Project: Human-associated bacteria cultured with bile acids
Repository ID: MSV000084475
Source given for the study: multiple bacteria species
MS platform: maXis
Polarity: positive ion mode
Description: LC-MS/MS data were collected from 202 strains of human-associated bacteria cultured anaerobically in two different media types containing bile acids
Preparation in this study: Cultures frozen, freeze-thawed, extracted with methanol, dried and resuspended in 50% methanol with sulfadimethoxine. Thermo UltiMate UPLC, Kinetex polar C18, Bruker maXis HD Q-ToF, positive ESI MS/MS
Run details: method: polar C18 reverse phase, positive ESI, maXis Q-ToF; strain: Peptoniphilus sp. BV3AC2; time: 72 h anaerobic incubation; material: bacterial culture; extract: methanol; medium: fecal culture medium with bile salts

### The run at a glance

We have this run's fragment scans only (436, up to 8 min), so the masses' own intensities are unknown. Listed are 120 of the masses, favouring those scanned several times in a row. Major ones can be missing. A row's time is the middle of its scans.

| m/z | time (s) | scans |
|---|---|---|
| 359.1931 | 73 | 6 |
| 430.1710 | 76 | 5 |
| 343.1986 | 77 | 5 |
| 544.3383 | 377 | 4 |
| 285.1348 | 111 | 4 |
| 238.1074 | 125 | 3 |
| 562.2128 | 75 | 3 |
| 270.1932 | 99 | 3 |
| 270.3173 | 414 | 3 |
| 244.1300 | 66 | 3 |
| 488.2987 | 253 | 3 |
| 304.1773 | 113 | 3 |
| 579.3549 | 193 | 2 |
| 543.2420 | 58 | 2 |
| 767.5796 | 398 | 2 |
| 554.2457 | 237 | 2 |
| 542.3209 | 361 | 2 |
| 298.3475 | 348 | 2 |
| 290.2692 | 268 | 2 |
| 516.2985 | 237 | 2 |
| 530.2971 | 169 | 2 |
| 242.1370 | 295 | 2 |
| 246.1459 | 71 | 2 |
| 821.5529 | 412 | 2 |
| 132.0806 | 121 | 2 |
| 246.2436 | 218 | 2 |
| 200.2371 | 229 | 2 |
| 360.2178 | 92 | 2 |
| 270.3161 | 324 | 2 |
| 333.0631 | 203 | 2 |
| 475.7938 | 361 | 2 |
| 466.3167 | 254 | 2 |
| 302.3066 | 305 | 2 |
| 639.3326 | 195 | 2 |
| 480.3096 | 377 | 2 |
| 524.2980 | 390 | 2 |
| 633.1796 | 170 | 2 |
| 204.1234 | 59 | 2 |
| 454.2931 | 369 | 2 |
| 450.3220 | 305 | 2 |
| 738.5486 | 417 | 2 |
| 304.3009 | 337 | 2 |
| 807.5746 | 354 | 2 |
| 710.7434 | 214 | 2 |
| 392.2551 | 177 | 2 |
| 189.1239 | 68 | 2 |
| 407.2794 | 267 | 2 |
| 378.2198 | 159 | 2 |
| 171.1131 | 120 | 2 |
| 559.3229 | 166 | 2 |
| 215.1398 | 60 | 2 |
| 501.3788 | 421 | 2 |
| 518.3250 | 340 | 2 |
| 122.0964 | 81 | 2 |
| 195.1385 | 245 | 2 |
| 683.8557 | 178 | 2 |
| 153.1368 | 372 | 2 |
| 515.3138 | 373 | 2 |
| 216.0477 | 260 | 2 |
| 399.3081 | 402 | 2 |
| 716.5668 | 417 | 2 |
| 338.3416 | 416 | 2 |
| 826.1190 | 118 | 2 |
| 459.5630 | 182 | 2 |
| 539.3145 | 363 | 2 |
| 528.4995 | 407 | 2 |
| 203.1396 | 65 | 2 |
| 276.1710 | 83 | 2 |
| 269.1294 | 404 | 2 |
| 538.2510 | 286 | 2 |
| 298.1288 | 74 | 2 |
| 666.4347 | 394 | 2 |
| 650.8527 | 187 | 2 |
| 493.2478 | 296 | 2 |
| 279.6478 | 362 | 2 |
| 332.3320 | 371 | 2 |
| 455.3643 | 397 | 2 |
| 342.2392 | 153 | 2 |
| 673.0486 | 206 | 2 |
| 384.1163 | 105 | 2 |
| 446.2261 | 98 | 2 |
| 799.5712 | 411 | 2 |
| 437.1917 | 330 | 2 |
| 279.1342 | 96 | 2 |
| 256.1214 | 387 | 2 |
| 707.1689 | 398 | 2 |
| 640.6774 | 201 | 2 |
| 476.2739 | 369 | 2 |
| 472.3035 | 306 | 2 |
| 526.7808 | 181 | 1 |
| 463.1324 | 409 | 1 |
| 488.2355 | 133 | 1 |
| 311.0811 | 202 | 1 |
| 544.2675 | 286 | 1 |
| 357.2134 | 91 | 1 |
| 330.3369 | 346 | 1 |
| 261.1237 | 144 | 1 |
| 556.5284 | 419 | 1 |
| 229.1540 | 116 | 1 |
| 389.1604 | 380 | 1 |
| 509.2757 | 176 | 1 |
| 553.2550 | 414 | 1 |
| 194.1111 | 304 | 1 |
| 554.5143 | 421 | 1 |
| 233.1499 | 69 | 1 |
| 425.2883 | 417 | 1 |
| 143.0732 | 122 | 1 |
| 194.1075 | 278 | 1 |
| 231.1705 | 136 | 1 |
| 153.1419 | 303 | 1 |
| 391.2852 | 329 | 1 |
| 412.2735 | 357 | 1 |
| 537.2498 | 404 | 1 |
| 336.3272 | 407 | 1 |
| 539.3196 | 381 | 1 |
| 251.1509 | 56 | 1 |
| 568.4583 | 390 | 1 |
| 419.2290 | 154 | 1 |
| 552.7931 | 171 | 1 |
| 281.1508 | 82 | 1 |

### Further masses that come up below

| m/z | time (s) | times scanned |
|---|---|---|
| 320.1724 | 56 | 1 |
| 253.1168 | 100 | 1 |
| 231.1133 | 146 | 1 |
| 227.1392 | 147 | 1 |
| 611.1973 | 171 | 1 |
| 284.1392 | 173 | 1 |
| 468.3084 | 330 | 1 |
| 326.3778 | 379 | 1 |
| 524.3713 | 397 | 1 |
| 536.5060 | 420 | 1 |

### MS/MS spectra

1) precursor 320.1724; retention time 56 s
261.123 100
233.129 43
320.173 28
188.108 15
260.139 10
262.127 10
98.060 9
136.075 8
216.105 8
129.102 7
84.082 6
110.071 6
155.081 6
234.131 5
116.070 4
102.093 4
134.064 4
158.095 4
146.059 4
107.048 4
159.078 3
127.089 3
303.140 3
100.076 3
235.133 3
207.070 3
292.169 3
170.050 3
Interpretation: [M+H]+ of C15H21N5O3; a weak lead is N=C(N)NCCCC1NC(=O)C(Cc2ccc(O)cc2)NC1=O or something close to it.
Annotated peaks:
  84.082 C5H10N+
  98.060 C5H8NO+
  110.071 C5H8N3+
  116.070 C5H10NO2+
  129.102 C6H13N2O+ loss of C9H9N3O2
  136.075 C8H10NO+ loss of C7H12N4O2
  155.081 C7H11N2O2+ loss of C8H11N3O
  188.108 C12H14NO+ loss of C3H8N4O2
  233.129 C13H17N2O2+ loss of C2H5N3O
  260.139 C14H18N3O2+ loss of CH4N2O
  261.123 C14H17N2O3+ loss of CH5N3
  320.173 precursor

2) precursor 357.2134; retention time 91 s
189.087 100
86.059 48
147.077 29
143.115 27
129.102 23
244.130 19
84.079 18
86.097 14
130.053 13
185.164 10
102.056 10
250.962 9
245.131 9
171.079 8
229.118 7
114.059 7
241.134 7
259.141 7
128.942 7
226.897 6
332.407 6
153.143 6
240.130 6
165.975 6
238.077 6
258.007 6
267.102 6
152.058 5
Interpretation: [M+H]+ of C16H28N4O5; a weak lead is Ile-Pro-Gln, CCC(C)C(N)C(=O)N1CCCC1C(=O)NC(CCC(N)=O)C(=O)O or something close to it. A better scan would help confirm this.
Ranked candidates for C16H28N4O5 [M+H]+:
  Ile-Pro-Gln, CCC(C)C(N)C(=O)N1CCCC1C(=O)NC(CCC(N)=O)C(=O)O (31%)
  Leu-Pro-Gln, CC(C)CC(N)C(=O)N1CCCC1C(=O)NC(CCC(N)=O)C(=O)O (16%)
  something else (53%)
Annotated peaks:
  86.097 C5H12N+
  102.056 C4H8NO2+
  129.102 C6H13N2O+
  130.053 C8H6N2+•
  147.077 C5H11N2O3+
  185.164 C10H21N2O+ loss of C6H8N2O4
  189.087 C7H13N2O4+ loss of C9H16N2O
  229.118 C10H17N2O4+ loss of C6H12N2O
  241.134 C15H17N2O+
  244.130 C10H18N3O4+ loss of C6H11NO

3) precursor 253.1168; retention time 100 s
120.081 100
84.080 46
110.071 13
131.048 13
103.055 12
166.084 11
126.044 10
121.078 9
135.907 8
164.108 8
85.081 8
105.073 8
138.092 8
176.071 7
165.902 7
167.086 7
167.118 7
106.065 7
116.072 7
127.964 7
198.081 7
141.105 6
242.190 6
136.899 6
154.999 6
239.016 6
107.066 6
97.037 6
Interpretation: [M+H]+ of C12H16N2O4; a weak lead is Ser-phe, NC(CO)C(=O)NC(Cc1ccccc1)C(=O)O or something close to it. A better scan would help confirm this.
Ranked candidates for C12H16N2O4 [M+H]+:
  Ser-phe, NC(CO)C(=O)NC(Cc1ccccc1)C(=O)O (12%)
  something else (88%)
Annotated peaks:
  84.080 C5H10N+ loss of C7H7NO4
  103.055 C8H7+ loss of C4H10N2O4
  106.065 C7H8N+ loss of C5H9NO4
  120.081 C8H10N+ loss of C4H7NO4
  131.048 C9H7O+ loss of C3H10N2O3
  138.092 C8H12NO+ loss of C4H5NO3
  167.118 C9H15N2O+ loss of C3H2O3
  176.071 C10H10NO2+ loss of C2H7NO2

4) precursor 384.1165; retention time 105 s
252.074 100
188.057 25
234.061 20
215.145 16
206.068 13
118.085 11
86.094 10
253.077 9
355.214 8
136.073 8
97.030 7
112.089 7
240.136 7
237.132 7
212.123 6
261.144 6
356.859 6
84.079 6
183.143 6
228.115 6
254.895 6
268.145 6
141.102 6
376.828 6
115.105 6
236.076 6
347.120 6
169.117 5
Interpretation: [M+H]+ of C14H17N5O8; a weak lead is S-N6-succinyladenosine, O=C(O)CC(Nc1ncnc2c1ncn2C1OC(CO)C(O)C1O)C(=O)O or something close to it.
Ranked candidates for C14H17N5O8 [M+H]+:
  S-N6-succinyladenosine, O=C(O)CC(Nc1ncnc2c1ncn2C1OC(CO)C(O)C1O)C(=O)O (47%)
  Nc1nc2c(c(=O)[nH]1)n(CC=CC(=O)O)c(=O)n2C1OC(CO)C(O)C1O (4%)
  something else (49%)
Annotated peaks:
  141.102 C7H13N2O+
  188.057 C8H6N5O+ loss of C6H12O7
  206.068 C8H8N5O2+ loss of C6H10O6

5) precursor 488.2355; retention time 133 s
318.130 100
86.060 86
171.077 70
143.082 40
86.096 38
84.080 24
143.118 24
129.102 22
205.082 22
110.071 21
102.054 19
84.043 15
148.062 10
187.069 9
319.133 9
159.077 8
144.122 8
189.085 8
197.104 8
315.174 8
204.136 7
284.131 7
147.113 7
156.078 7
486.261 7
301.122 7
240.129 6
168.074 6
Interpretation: [M+H]+ of C20H33N5O9; a weak lead is CC(C)CC(NC(=O)CN)C(=O)N1CC(O)CC1C(=O)NCC(=O)NC(CCC(=O)O)C(=O)O or something close to it.
Ranked candidates for C20H33N5O9 [M+H]+:
  CC(C)CC(NC(=O)CN)C(=O)N1CC(O)CC1C(=O)NCC(=O)NC(CCC(=O)O)C(=O)O (41%)
  CCC(C)C(NC(=O)CN)C(=O)N1CC(O)CC1C(=O)NCC(=O)NC(CCC(=O)O)C(=O)O (in silico) (4%)
  something else (55%)
Annotated peaks:
  86.060 C4H8NO+
  86.096 C5H12N+
  102.054 C4H8NO2+
  110.071 C5H8N3+
  129.102 C6H13N2O+
  143.082 C6H11N2O2+
  143.118 C7H15N2O+
  147.113 C6H15N2O2+
  148.062 C6H6N5+
  159.077 C6H11N2O3+
  171.077 C7H11N2O3+
  197.104 C8H13N4O2+
  205.082 C7H13N2O5+
  240.129 C6H18N5O5+
  318.130 C12H20N3O7+ loss of C8H14N2O2

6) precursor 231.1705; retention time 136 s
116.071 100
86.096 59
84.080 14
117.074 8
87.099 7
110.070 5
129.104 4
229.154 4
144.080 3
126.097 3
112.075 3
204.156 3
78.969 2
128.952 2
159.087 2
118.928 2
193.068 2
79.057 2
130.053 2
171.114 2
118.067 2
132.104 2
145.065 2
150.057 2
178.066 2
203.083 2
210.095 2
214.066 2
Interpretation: [M+H]+ of C11H22N2O3; a weak lead is H-Ile-Val-OH, CCC(C)C(N)C(=O)NC(C(=O)O)C(C)C or something close to it. A better scan would help confirm this.
Ranked candidates for C11H22N2O3 [M+H]+:
  H-Ile-Val-OH, CCC(C)C(N)C(=O)NC(C(=O)O)C(C)C (10%)
  Leucylvaline, CC(C)CC(N)C(=O)NC(C(=O)O)C(C)C (8%)
  something else (82%)
Annotated peaks:
  86.096 C5H12N+ loss of C6H11NO3
  116.071 C5H10NO2+ loss of C6H13NO

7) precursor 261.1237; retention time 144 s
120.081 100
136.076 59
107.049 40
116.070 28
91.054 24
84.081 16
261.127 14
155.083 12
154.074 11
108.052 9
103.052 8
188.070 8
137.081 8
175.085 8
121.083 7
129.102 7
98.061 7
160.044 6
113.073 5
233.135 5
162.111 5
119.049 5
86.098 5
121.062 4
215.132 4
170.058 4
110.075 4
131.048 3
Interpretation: [M+H]+ of C14H16N2O3; a weak lead is cyclo(tyrosyl-prolyl), O=C1NC(Cc2ccc(O)cc2)C(=O)N2CCCC12 or something close to it.
Ranked candidates for C14H16N2O3 [M+H]+:
  cyclo(tyrosyl-prolyl), O=C1NC(Cc2ccc(O)cc2)C(=O)N2CCCC12 (19%)
  something else (81%)
Annotated peaks:
  84.081 C5H10N+ loss of C9H7NO3
  91.054 C7H7+ loss of C7H10N2O3
  98.061 C5H8NO+ loss of C9H9NO2
  107.049 C7H7O+ loss of C7H10N2O2
  119.049 C8H7O+ loss of C6H10N2O2
  120.081 C8H10N+ loss of C6H7NO3
  129.102 C6H13N2O+ loss of C8H4O2
  136.076 C8H10NO+ loss of C6H7NO2
  154.074 C7H10N2O2+•
  188.070 C11H10NO2+ loss of C3H7NO

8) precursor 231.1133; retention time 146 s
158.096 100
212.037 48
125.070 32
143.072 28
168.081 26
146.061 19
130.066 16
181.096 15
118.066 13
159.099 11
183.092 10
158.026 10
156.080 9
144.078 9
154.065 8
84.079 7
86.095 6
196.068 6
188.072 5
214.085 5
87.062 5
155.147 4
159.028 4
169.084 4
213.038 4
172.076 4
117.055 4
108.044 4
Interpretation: Tentatively Tetrahydroharman-3-carboxylic acid, CC1NC(C(=O)O)Cc2c1[nH]c1ccccc21 (C13H14N2O2, [M+H]+). Likely class: Harmala alkaloids.
Ranked candidates for C13H14N2O2 [M+H]+:
  Tetrahydroharman-3-carboxylic acid, CC1NC(C(=O)O)Cc2c1[nH]c1ccccc21 (67%)
  CC1c2c([nH]c3ccccc23)CNC1C(=O)O (4%)
  something else (29%)
Annotated peaks:
  125.070 C6H9N2O+ loss of C7H6O
  130.066 C9H8N+ loss of C4H7NO2
  143.072 C10H9N+•
  146.061 C9H8NO+ loss of C4H7NO
  154.065 C11H8N+ loss of C2H7NO2
  156.080 C11H10N+ loss of C2H5NO2
  158.096 C11H12N+ loss of C2H3NO2
  168.081 C12H10N+ loss of CH5NO2
  172.076 C11H10NO+ loss of C2H5NO
  181.096 C9H13N2O2+ loss of C4H2
  183.092 C12H11N2+ loss of CH4O2
  214.085 C13H12NO2+ loss of NH3

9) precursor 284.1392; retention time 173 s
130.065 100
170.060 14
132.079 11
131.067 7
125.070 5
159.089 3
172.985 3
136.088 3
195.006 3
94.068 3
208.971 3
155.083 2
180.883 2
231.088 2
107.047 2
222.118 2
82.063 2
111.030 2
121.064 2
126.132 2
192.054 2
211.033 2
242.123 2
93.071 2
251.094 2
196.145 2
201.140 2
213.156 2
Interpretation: [M+H]+ of C16H17N3O2; a weak lead is cyclo(L-Trp-L-Pro), O=C1NC(Cc2c[nH]c3ccccc23)C(=O)N2CCCC12 or something close to it. A better scan would help confirm this.
Annotated peaks:
  125.070 C6H9N2O+ loss of C10H9NO
  130.065 C9H8N+ loss of C7H10N2O2
  170.060 C11H8NO+ loss of C5H10N2O

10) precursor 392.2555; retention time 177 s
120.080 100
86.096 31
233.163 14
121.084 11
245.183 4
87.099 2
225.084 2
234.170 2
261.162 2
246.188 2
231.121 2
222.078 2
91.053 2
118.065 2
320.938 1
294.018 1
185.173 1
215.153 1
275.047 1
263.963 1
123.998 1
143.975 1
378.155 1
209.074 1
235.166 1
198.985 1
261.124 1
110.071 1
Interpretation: [M+H]+ of C21H33N3O4; a weak lead is Phe-Leu-Ile, CCC(C)C(NC(=O)C(CC(C)C)NC(=O)C(N)Cc1ccccc1)C(=O)O or something close to it.
Annotated peaks:
  86.096 C5H12N+
  120.080 C8H10N+

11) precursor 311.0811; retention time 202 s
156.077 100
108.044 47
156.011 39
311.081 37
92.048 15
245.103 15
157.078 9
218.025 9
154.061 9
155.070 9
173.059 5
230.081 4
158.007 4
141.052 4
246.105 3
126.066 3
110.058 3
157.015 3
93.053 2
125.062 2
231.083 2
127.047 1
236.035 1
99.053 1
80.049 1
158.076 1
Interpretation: Likely Sulfadimethoxine, COc1cc(NS(=O)(=O)c2ccc(N)cc2)nc(OC)n1 (C12H14N4O4S, [M+H]+). Likely class: Benzene and substituted derivatives.
Ranked candidates for C12H14N4O4S [M+H]+:
  Sulfadimethoxine, COc1cc(NS(=O)(=O)c2ccc(N)cc2)nc(OC)n1 (79%)
  sulphamoprine, COc1cc(OC)nc(NS(=O)(=O)c2ccc(N)cc2)n1 (9%)
  Sulfadoxine, COc1ncnc(NS(=O)(=O)c2ccc(N)cc2)c1OC (5%)
  something else (7%)
Annotated peaks:
  108.044 C6H6NO+
  154.061 C6H8N3O2+ (piece *Nc1cc(OC)nc(OC)n1)
  155.070 C8H11O3+ loss of C4H4N4OS
  156.011 C6H6NO2S+ (piece *S(=O)(=O)c1ccc(N)cc1)
  156.077 C6H10N3O2+ (piece *Nc1cc(OC)nc(OC)n1)
  245.103 C12H13N4O2+ loss of H2O2S
  311.081 precursor

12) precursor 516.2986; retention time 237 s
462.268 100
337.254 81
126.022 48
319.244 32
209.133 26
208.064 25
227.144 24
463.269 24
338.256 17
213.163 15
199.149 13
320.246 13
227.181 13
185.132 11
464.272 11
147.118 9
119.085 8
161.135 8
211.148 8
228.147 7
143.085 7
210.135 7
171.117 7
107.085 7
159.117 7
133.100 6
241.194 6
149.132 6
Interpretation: Level 2: Taurocholic acid | C26H45NO7S | [M+H]+ | C1CC(C(C)CCC(=O)NCCS(=O)(=O)O)C2(C)C(O)CC3C(C(O)CC4CC(O)CCC43C)C12. Class: Lipids and lipid-like molecules / Steroids and steroid derivatives.
Annotated peaks:
  107.085 C8H11+
  119.085 C9H11+
  126.022 C2H8NO3S+
  133.100 C10H13+
  147.118 C11H15+
  159.117 C12H15+
  171.117 C13H15+
  185.132 C14H17+
  199.149 C15H19+
  208.064 C7H14NO4S+ (piece *C(C)CCC(=O)NCCS(=O)(=O)O)
  209.133 C16H17+
  211.148 C16H19+
  213.163 C16H21+
  227.144 C16H19O+
  241.194 C18H25+
  337.254 C24H33O+
  462.268 C26H40NO4S+ loss of 3 H2O

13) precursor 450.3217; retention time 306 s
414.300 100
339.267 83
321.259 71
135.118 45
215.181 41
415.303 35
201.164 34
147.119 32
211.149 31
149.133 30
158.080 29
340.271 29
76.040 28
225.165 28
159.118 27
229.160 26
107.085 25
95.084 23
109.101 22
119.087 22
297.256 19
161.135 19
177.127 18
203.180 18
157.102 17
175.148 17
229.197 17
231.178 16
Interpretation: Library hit: glycodeoxycholic acid; C26H43NO5; [M+H]+; CC(CCC(=O)NCC(=O)O)C1CCC2C3CCC4CC(O)CCC4(C)C3CC(O)C12C.
Annotated peaks:
  107.085 C8H11+
  109.101 C8H13+
  175.148 C13H19+
  177.127 C12H17O+
  201.164 C15H21+
  203.180 C15H23+
  211.149 C16H19+
  297.256 C22H33+ loss of C4H11NO5
  321.259 C24H33+
  339.267 C24H35O+
  414.300 C26H40NO3+ loss of 2 H2O

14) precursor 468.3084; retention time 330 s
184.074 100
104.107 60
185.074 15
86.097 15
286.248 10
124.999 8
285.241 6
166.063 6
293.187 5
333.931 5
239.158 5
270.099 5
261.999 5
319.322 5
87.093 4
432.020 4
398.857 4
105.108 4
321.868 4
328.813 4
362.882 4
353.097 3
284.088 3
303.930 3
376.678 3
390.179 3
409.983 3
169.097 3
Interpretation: Fragments are those of a lysophosphatidylcholine. Mass fits LPC 14:0, C22H46NO7P, as [M+H]+. The spectrum gives chain length, not branching or attachment site.
Annotated peaks:
  86.097 C5H12N+
  104.107 C5H14NO+
  124.999 C2H6O4P+
  166.063 C5H13NO3P+
  184.074 C5H15NO4P+
  285.241 C17H33O3+ loss of C5H14NO4P
  293.187 C14H30O4P+ loss of C8H17NO3

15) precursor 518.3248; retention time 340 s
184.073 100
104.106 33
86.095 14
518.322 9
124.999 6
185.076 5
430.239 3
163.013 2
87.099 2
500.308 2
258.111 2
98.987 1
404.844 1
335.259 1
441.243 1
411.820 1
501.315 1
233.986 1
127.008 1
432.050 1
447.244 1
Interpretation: Level 3: LPC 18:3 | C26H48NO7P | [M+H]+. The chain is known only by its carbons and double bonds.
Annotated peaks:
  86.095 C5H12N+
  104.106 C5H14NO+
  124.999 C2H6O4P+
  184.073 C5H15NO4P+
  518.322 precursor

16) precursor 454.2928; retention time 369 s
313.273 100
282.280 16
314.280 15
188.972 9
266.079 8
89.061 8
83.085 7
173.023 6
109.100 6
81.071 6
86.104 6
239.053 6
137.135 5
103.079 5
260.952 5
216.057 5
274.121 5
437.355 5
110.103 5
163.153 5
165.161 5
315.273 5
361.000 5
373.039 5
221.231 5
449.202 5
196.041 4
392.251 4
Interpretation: [M+H]+ of LPE 16:0, C21H44NO7P (rule-based lipid annotation).
Annotated peaks:
  83.085 C6H11+
  282.280 C18H36NO+ loss of C3H9O6P
  313.273 C19H37O3+ loss of C2H8NO4P

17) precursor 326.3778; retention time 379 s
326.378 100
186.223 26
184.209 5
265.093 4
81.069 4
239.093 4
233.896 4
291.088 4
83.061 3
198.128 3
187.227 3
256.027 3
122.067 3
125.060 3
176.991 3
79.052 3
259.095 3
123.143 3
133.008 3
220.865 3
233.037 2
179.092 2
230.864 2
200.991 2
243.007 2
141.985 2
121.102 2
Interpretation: [M]+ of C22H48N; a weak lead is Didecyl-dimethylammonium, CCCCCCCCCC[N+](C)(C)CCCCCCCCCC or something close to it.

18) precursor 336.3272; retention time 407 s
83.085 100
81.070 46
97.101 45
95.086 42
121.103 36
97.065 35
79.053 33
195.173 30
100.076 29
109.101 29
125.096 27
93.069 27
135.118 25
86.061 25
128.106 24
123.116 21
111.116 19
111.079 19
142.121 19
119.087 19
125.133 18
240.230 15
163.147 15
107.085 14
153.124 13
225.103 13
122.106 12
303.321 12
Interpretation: Tentatively the lipid FA 22:2 amide (C22H41NO, [M+H]+).
Annotated peaks:
  81.070 C6H9+
  83.085 C6H11+
  86.061 C4H8NO+
  93.069 C7H9+
  95.086 C7H11+
  97.065 C6H9O+
  97.101 C7H13+
  100.076 C5H10NO+
  107.085 C8H11+
  109.101 C8H13+
  123.116 C9H15+
  125.096 C8H13O+
  125.133 C9H17+
  128.106 C7H14NO+
  135.118 C10H15+

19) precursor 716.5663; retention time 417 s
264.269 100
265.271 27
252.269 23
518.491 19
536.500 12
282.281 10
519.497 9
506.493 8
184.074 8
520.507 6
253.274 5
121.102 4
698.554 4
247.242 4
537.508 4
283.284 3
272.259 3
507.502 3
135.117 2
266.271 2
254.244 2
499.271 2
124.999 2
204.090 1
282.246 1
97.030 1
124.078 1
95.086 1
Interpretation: Probably HexCer 34:1;O3, C40H77NO9, as [M+H]+.
Annotated peaks:
  121.102 C9H13+
  252.269 C17H34N+
  264.269 C18H34N+
  506.493 C33H64NO2+
  518.491 C34H64NO2+ loss of C6H14O7
  520.507 C34H66NO2+ loss of C6H12O7

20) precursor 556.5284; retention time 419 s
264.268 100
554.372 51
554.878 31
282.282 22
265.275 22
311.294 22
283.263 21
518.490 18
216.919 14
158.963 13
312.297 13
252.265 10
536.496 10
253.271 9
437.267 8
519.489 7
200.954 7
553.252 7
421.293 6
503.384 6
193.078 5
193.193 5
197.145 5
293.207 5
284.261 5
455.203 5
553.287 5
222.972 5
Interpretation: Probably Cer 34:0;O3, C34H69NO4, as [M+H]+.

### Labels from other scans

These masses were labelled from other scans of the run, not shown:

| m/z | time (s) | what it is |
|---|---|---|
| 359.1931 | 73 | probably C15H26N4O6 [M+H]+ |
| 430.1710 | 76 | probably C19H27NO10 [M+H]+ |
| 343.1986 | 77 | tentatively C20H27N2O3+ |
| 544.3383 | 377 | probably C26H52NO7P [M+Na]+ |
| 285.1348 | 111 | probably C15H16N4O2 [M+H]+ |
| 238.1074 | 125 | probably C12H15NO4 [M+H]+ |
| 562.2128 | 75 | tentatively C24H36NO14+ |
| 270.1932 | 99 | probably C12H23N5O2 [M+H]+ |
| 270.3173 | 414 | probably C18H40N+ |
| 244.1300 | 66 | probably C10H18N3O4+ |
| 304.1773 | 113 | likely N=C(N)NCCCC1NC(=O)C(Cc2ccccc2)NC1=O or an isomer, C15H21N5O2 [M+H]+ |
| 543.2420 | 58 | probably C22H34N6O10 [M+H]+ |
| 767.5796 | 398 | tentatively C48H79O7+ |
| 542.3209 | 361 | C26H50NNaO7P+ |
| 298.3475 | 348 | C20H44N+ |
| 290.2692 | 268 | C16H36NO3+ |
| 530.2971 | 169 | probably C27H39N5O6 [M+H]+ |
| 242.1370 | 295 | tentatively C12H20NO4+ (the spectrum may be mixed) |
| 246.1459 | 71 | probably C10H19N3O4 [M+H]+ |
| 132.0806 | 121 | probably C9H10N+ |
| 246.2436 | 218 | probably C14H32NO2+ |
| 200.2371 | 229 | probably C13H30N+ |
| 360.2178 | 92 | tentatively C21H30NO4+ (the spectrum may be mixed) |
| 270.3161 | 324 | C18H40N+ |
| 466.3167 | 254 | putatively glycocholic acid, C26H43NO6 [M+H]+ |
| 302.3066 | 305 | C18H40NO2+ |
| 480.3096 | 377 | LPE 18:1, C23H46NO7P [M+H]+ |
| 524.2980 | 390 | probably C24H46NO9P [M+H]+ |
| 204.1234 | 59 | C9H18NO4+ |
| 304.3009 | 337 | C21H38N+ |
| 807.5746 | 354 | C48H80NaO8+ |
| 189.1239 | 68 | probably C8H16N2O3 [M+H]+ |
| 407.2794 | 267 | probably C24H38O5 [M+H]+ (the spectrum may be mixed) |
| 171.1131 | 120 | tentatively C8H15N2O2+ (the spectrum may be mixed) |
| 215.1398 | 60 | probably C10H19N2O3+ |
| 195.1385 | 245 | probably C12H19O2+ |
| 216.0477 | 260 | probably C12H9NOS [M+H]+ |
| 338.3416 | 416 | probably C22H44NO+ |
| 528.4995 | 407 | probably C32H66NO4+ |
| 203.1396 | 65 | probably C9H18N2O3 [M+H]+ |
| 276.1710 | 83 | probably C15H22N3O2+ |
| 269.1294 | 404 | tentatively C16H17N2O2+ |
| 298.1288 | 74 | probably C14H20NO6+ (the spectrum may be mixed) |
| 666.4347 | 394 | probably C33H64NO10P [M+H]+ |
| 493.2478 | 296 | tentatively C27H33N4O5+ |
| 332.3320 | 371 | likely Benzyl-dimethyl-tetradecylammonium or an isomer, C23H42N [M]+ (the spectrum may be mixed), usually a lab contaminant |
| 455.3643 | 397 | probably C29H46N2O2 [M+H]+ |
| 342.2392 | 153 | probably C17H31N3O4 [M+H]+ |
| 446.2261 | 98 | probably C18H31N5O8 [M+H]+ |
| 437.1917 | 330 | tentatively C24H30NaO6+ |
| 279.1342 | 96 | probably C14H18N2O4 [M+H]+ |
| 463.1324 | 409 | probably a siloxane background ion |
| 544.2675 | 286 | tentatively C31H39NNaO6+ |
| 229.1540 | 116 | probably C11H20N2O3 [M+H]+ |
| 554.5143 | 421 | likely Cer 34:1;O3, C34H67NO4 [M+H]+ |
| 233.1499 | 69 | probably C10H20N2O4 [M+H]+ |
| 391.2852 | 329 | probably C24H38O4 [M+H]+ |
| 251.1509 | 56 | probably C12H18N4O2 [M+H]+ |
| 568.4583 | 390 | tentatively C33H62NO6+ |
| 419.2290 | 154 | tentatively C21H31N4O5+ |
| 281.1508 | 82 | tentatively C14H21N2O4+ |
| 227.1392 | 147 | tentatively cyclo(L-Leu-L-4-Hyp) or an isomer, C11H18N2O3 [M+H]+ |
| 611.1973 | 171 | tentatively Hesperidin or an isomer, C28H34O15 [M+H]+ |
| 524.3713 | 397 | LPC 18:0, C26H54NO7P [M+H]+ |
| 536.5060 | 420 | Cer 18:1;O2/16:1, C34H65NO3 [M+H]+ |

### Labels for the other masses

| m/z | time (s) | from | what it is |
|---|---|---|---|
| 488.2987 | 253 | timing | probably [M+Na]+ of the molecule that gives 466.3167 (putatively glycocholic acid) |
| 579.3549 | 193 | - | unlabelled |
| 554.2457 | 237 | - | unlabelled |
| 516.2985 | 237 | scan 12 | putatively Taurocholic acid, C26H45NO7S [M+H]+ |
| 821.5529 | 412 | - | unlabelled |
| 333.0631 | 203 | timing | probably [M+Na]+ of the molecule that gives 311.0811 (likely Sulfadimethoxine), often an added standard |
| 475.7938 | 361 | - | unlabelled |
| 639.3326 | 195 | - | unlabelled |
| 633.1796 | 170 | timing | probably [M+Na]+ of the molecule that gives 611.1973 (tentatively Hesperidin or an isomer) |
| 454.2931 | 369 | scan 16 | LPE 16:0, C21H44NO7P [M+H]+ |
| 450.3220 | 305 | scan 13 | putatively glycodeoxycholic acid, C26H43NO5 [M+H]+ |
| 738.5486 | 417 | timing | probably [M+Na]+ of the molecule that gives 716.5668 (likely HexCer 34:1;O3) |
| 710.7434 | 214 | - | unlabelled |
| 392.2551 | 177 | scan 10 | tentatively Phe-Leu-Ile or an isomer, C21H33N3O4 [M+H]+ |
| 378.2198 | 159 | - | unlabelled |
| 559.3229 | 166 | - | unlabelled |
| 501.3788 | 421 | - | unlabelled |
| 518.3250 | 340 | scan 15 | LPC 18:3, C26H48NO7P [M+H]+ |
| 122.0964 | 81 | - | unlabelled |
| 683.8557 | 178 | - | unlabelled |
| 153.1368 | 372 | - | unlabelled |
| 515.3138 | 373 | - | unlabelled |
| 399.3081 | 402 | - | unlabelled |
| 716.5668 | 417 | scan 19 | likely HexCer 34:1;O3, C40H77NO9 [M+H]+ |
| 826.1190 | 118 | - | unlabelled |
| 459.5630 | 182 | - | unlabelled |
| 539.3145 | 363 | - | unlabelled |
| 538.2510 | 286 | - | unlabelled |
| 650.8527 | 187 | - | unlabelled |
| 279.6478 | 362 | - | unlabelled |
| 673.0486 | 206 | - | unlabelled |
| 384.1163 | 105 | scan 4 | tentatively S-N6-succinyladenosine or an isomer, C14H17N5O8 [M+H]+ |
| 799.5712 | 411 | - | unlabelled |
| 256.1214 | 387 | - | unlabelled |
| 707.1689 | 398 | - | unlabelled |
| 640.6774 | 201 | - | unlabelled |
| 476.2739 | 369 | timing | probably [M+Na]+ of the molecule that gives 454.2931 (LPE 16:0) |
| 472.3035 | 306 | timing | probably [M+Na]+ of the molecule that gives 450.3220 (putatively glycodeoxycholic acid) |
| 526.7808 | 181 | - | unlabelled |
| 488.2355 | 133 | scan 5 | tentatively CC(C)CC(NC(=O)CN)C(=O)N1CC(O)CC1C(=O)NCC(=O)NC(CCC(=O)O)C(=O)O or an isomer, C20H33N5O9 [M+H]+ |
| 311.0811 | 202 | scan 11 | likely Sulfadimethoxine, C12H14N4O4S [M+H]+, often an added standard |
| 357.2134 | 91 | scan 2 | tentatively Ile-Pro-Gln or an isomer, C16H28N4O5 [M+H]+ |
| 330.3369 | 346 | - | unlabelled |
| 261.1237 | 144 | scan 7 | tentatively cyclo(tyrosyl-prolyl) or an isomer, C14H16N2O3 [M+H]+ |
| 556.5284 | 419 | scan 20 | likely Cer 34:0;O3, C34H69NO4 [M+H]+ |
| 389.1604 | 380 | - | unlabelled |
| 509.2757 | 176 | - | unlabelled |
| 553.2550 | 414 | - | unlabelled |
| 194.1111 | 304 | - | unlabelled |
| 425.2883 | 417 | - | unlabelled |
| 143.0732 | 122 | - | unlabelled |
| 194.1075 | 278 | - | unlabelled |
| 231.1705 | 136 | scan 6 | tentatively H-Ile-Val-OH or an isomer, C11H22N2O3 [M+H]+ |
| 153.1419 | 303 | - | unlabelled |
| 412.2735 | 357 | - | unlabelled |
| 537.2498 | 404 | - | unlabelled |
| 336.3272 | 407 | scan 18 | tentatively FA 22:2 amide, C22H41NO [M+H]+, usually a lab contaminant |
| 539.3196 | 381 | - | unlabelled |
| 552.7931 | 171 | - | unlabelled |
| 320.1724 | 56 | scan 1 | tentatively N=C(N)NCCCC1NC(=O)C(Cc2ccc(O)cc2)NC1=O or an isomer, C15H21N5O3 [M+H]+ |
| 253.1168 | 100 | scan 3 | tentatively Ser-phe or an isomer, C12H16N2O4 [M+H]+ |
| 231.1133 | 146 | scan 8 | tentatively Tetrahydroharman-3-carboxylic acid, C13H14N2O2 [M+H]+ |
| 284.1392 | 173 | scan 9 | tentatively cyclo(L-Trp-L-Pro) or an isomer, C16H17N3O2 [M+H]+ |
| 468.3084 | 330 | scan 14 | LPC 14:0, C22H46NO7P [M+H]+ |
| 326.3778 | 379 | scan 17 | tentatively Didecyl-dimethylammonium or an isomer, C22H48N [M]+, usually a lab contaminant |

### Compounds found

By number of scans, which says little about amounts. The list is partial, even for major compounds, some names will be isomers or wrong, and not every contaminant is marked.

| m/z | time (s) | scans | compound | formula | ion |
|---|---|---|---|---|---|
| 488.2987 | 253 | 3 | putatively glycocholic acid | C26H43NO6 | probably [M+Na]+ |
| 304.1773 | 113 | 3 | likely N=C(N)NCCCC1NC(=O)C(Cc2ccccc2)NC1=O or an isomer | C15H21N5O2 | [M+H]+ |
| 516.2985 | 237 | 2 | putatively Taurocholic acid | C26H45NO7S | [M+H]+ |
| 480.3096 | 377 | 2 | LPE 18:1 | C23H46NO7P | [M+H]+ |
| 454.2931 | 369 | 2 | LPE 16:0 | C21H44NO7P | [M+H]+ |
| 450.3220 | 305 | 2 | putatively glycodeoxycholic acid | C26H43NO5 | [M+H]+ |
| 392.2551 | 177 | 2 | tentatively Phe-Leu-Ile or an isomer | C21H33N3O4 | [M+H]+ |
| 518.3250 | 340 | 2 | LPC 18:3 | C26H48NO7P | [M+H]+ |
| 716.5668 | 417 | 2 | likely HexCer 34:1;O3 | C40H77NO9 | [M+H]+ |
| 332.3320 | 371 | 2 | likely Benzyl-dimethyl-tetradecylammonium or an isomer (the spectrum may be mixed), usually a lab contaminant | C23H42N | [M]+ |
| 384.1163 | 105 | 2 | tentatively S-N6-succinyladenosine or an isomer | C14H17N5O8 | [M+H]+ |
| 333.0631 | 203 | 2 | likely Sulfadimethoxine, often an added standard | C12H14N4O4S | probably [M+Na]+ |
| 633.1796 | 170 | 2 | tentatively Hesperidin or an isomer | C28H34O15 | probably [M+Na]+ |
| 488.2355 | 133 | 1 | tentatively CC(C)CC(NC(=O)CN)C(=O)N1CC(O)CC1C(=O)NCC(=O)NC(CCC(=O)O)C(=O)O or an isomer | C20H33N5O9 | [M+H]+ |
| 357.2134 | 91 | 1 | tentatively Ile-Pro-Gln or an isomer | C16H28N4O5 | [M+H]+ |
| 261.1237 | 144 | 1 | tentatively cyclo(tyrosyl-prolyl) or an isomer | C14H16N2O3 | [M+H]+ |
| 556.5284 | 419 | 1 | likely Cer 34:0;O3 | C34H69NO4 | [M+H]+ |
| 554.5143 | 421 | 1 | likely Cer 34:1;O3 | C34H67NO4 | [M+H]+ |
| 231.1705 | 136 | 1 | tentatively H-Ile-Val-OH or an isomer | C11H22N2O3 | [M+H]+ |
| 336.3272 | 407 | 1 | tentatively FA 22:2 amide, usually a lab contaminant | C22H41NO | [M+H]+ |
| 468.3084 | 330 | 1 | LPC 14:0 | C22H46NO7P | [M+H]+ |
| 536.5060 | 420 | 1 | Cer 18:1;O2/16:1 | C34H65NO3 | [M+H]+ |
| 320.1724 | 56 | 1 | tentatively N=C(N)NCCCC1NC(=O)C(Cc2ccc(O)cc2)NC1=O or an isomer | C15H21N5O3 | [M+H]+ |
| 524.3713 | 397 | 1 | LPC 18:0 | C26H54NO7P | [M+H]+ |
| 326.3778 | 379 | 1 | tentatively Didecyl-dimethylammonium or an isomer, usually a lab contaminant | C22H48N | [M]+ |
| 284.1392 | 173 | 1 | tentatively cyclo(L-Trp-L-Pro) or an isomer | C16H17N3O2 | [M+H]+ |
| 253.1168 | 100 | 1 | tentatively Ser-phe or an isomer | C12H16N2O4 | [M+H]+ |
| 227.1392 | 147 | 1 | tentatively cyclo(L-Leu-L-4-Hyp) or an isomer | C11H18N2O3 | [M+H]+ |
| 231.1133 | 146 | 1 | tentatively Tetrahydroharman-3-carboxylic acid | C13H14N2O2 | [M+H]+ |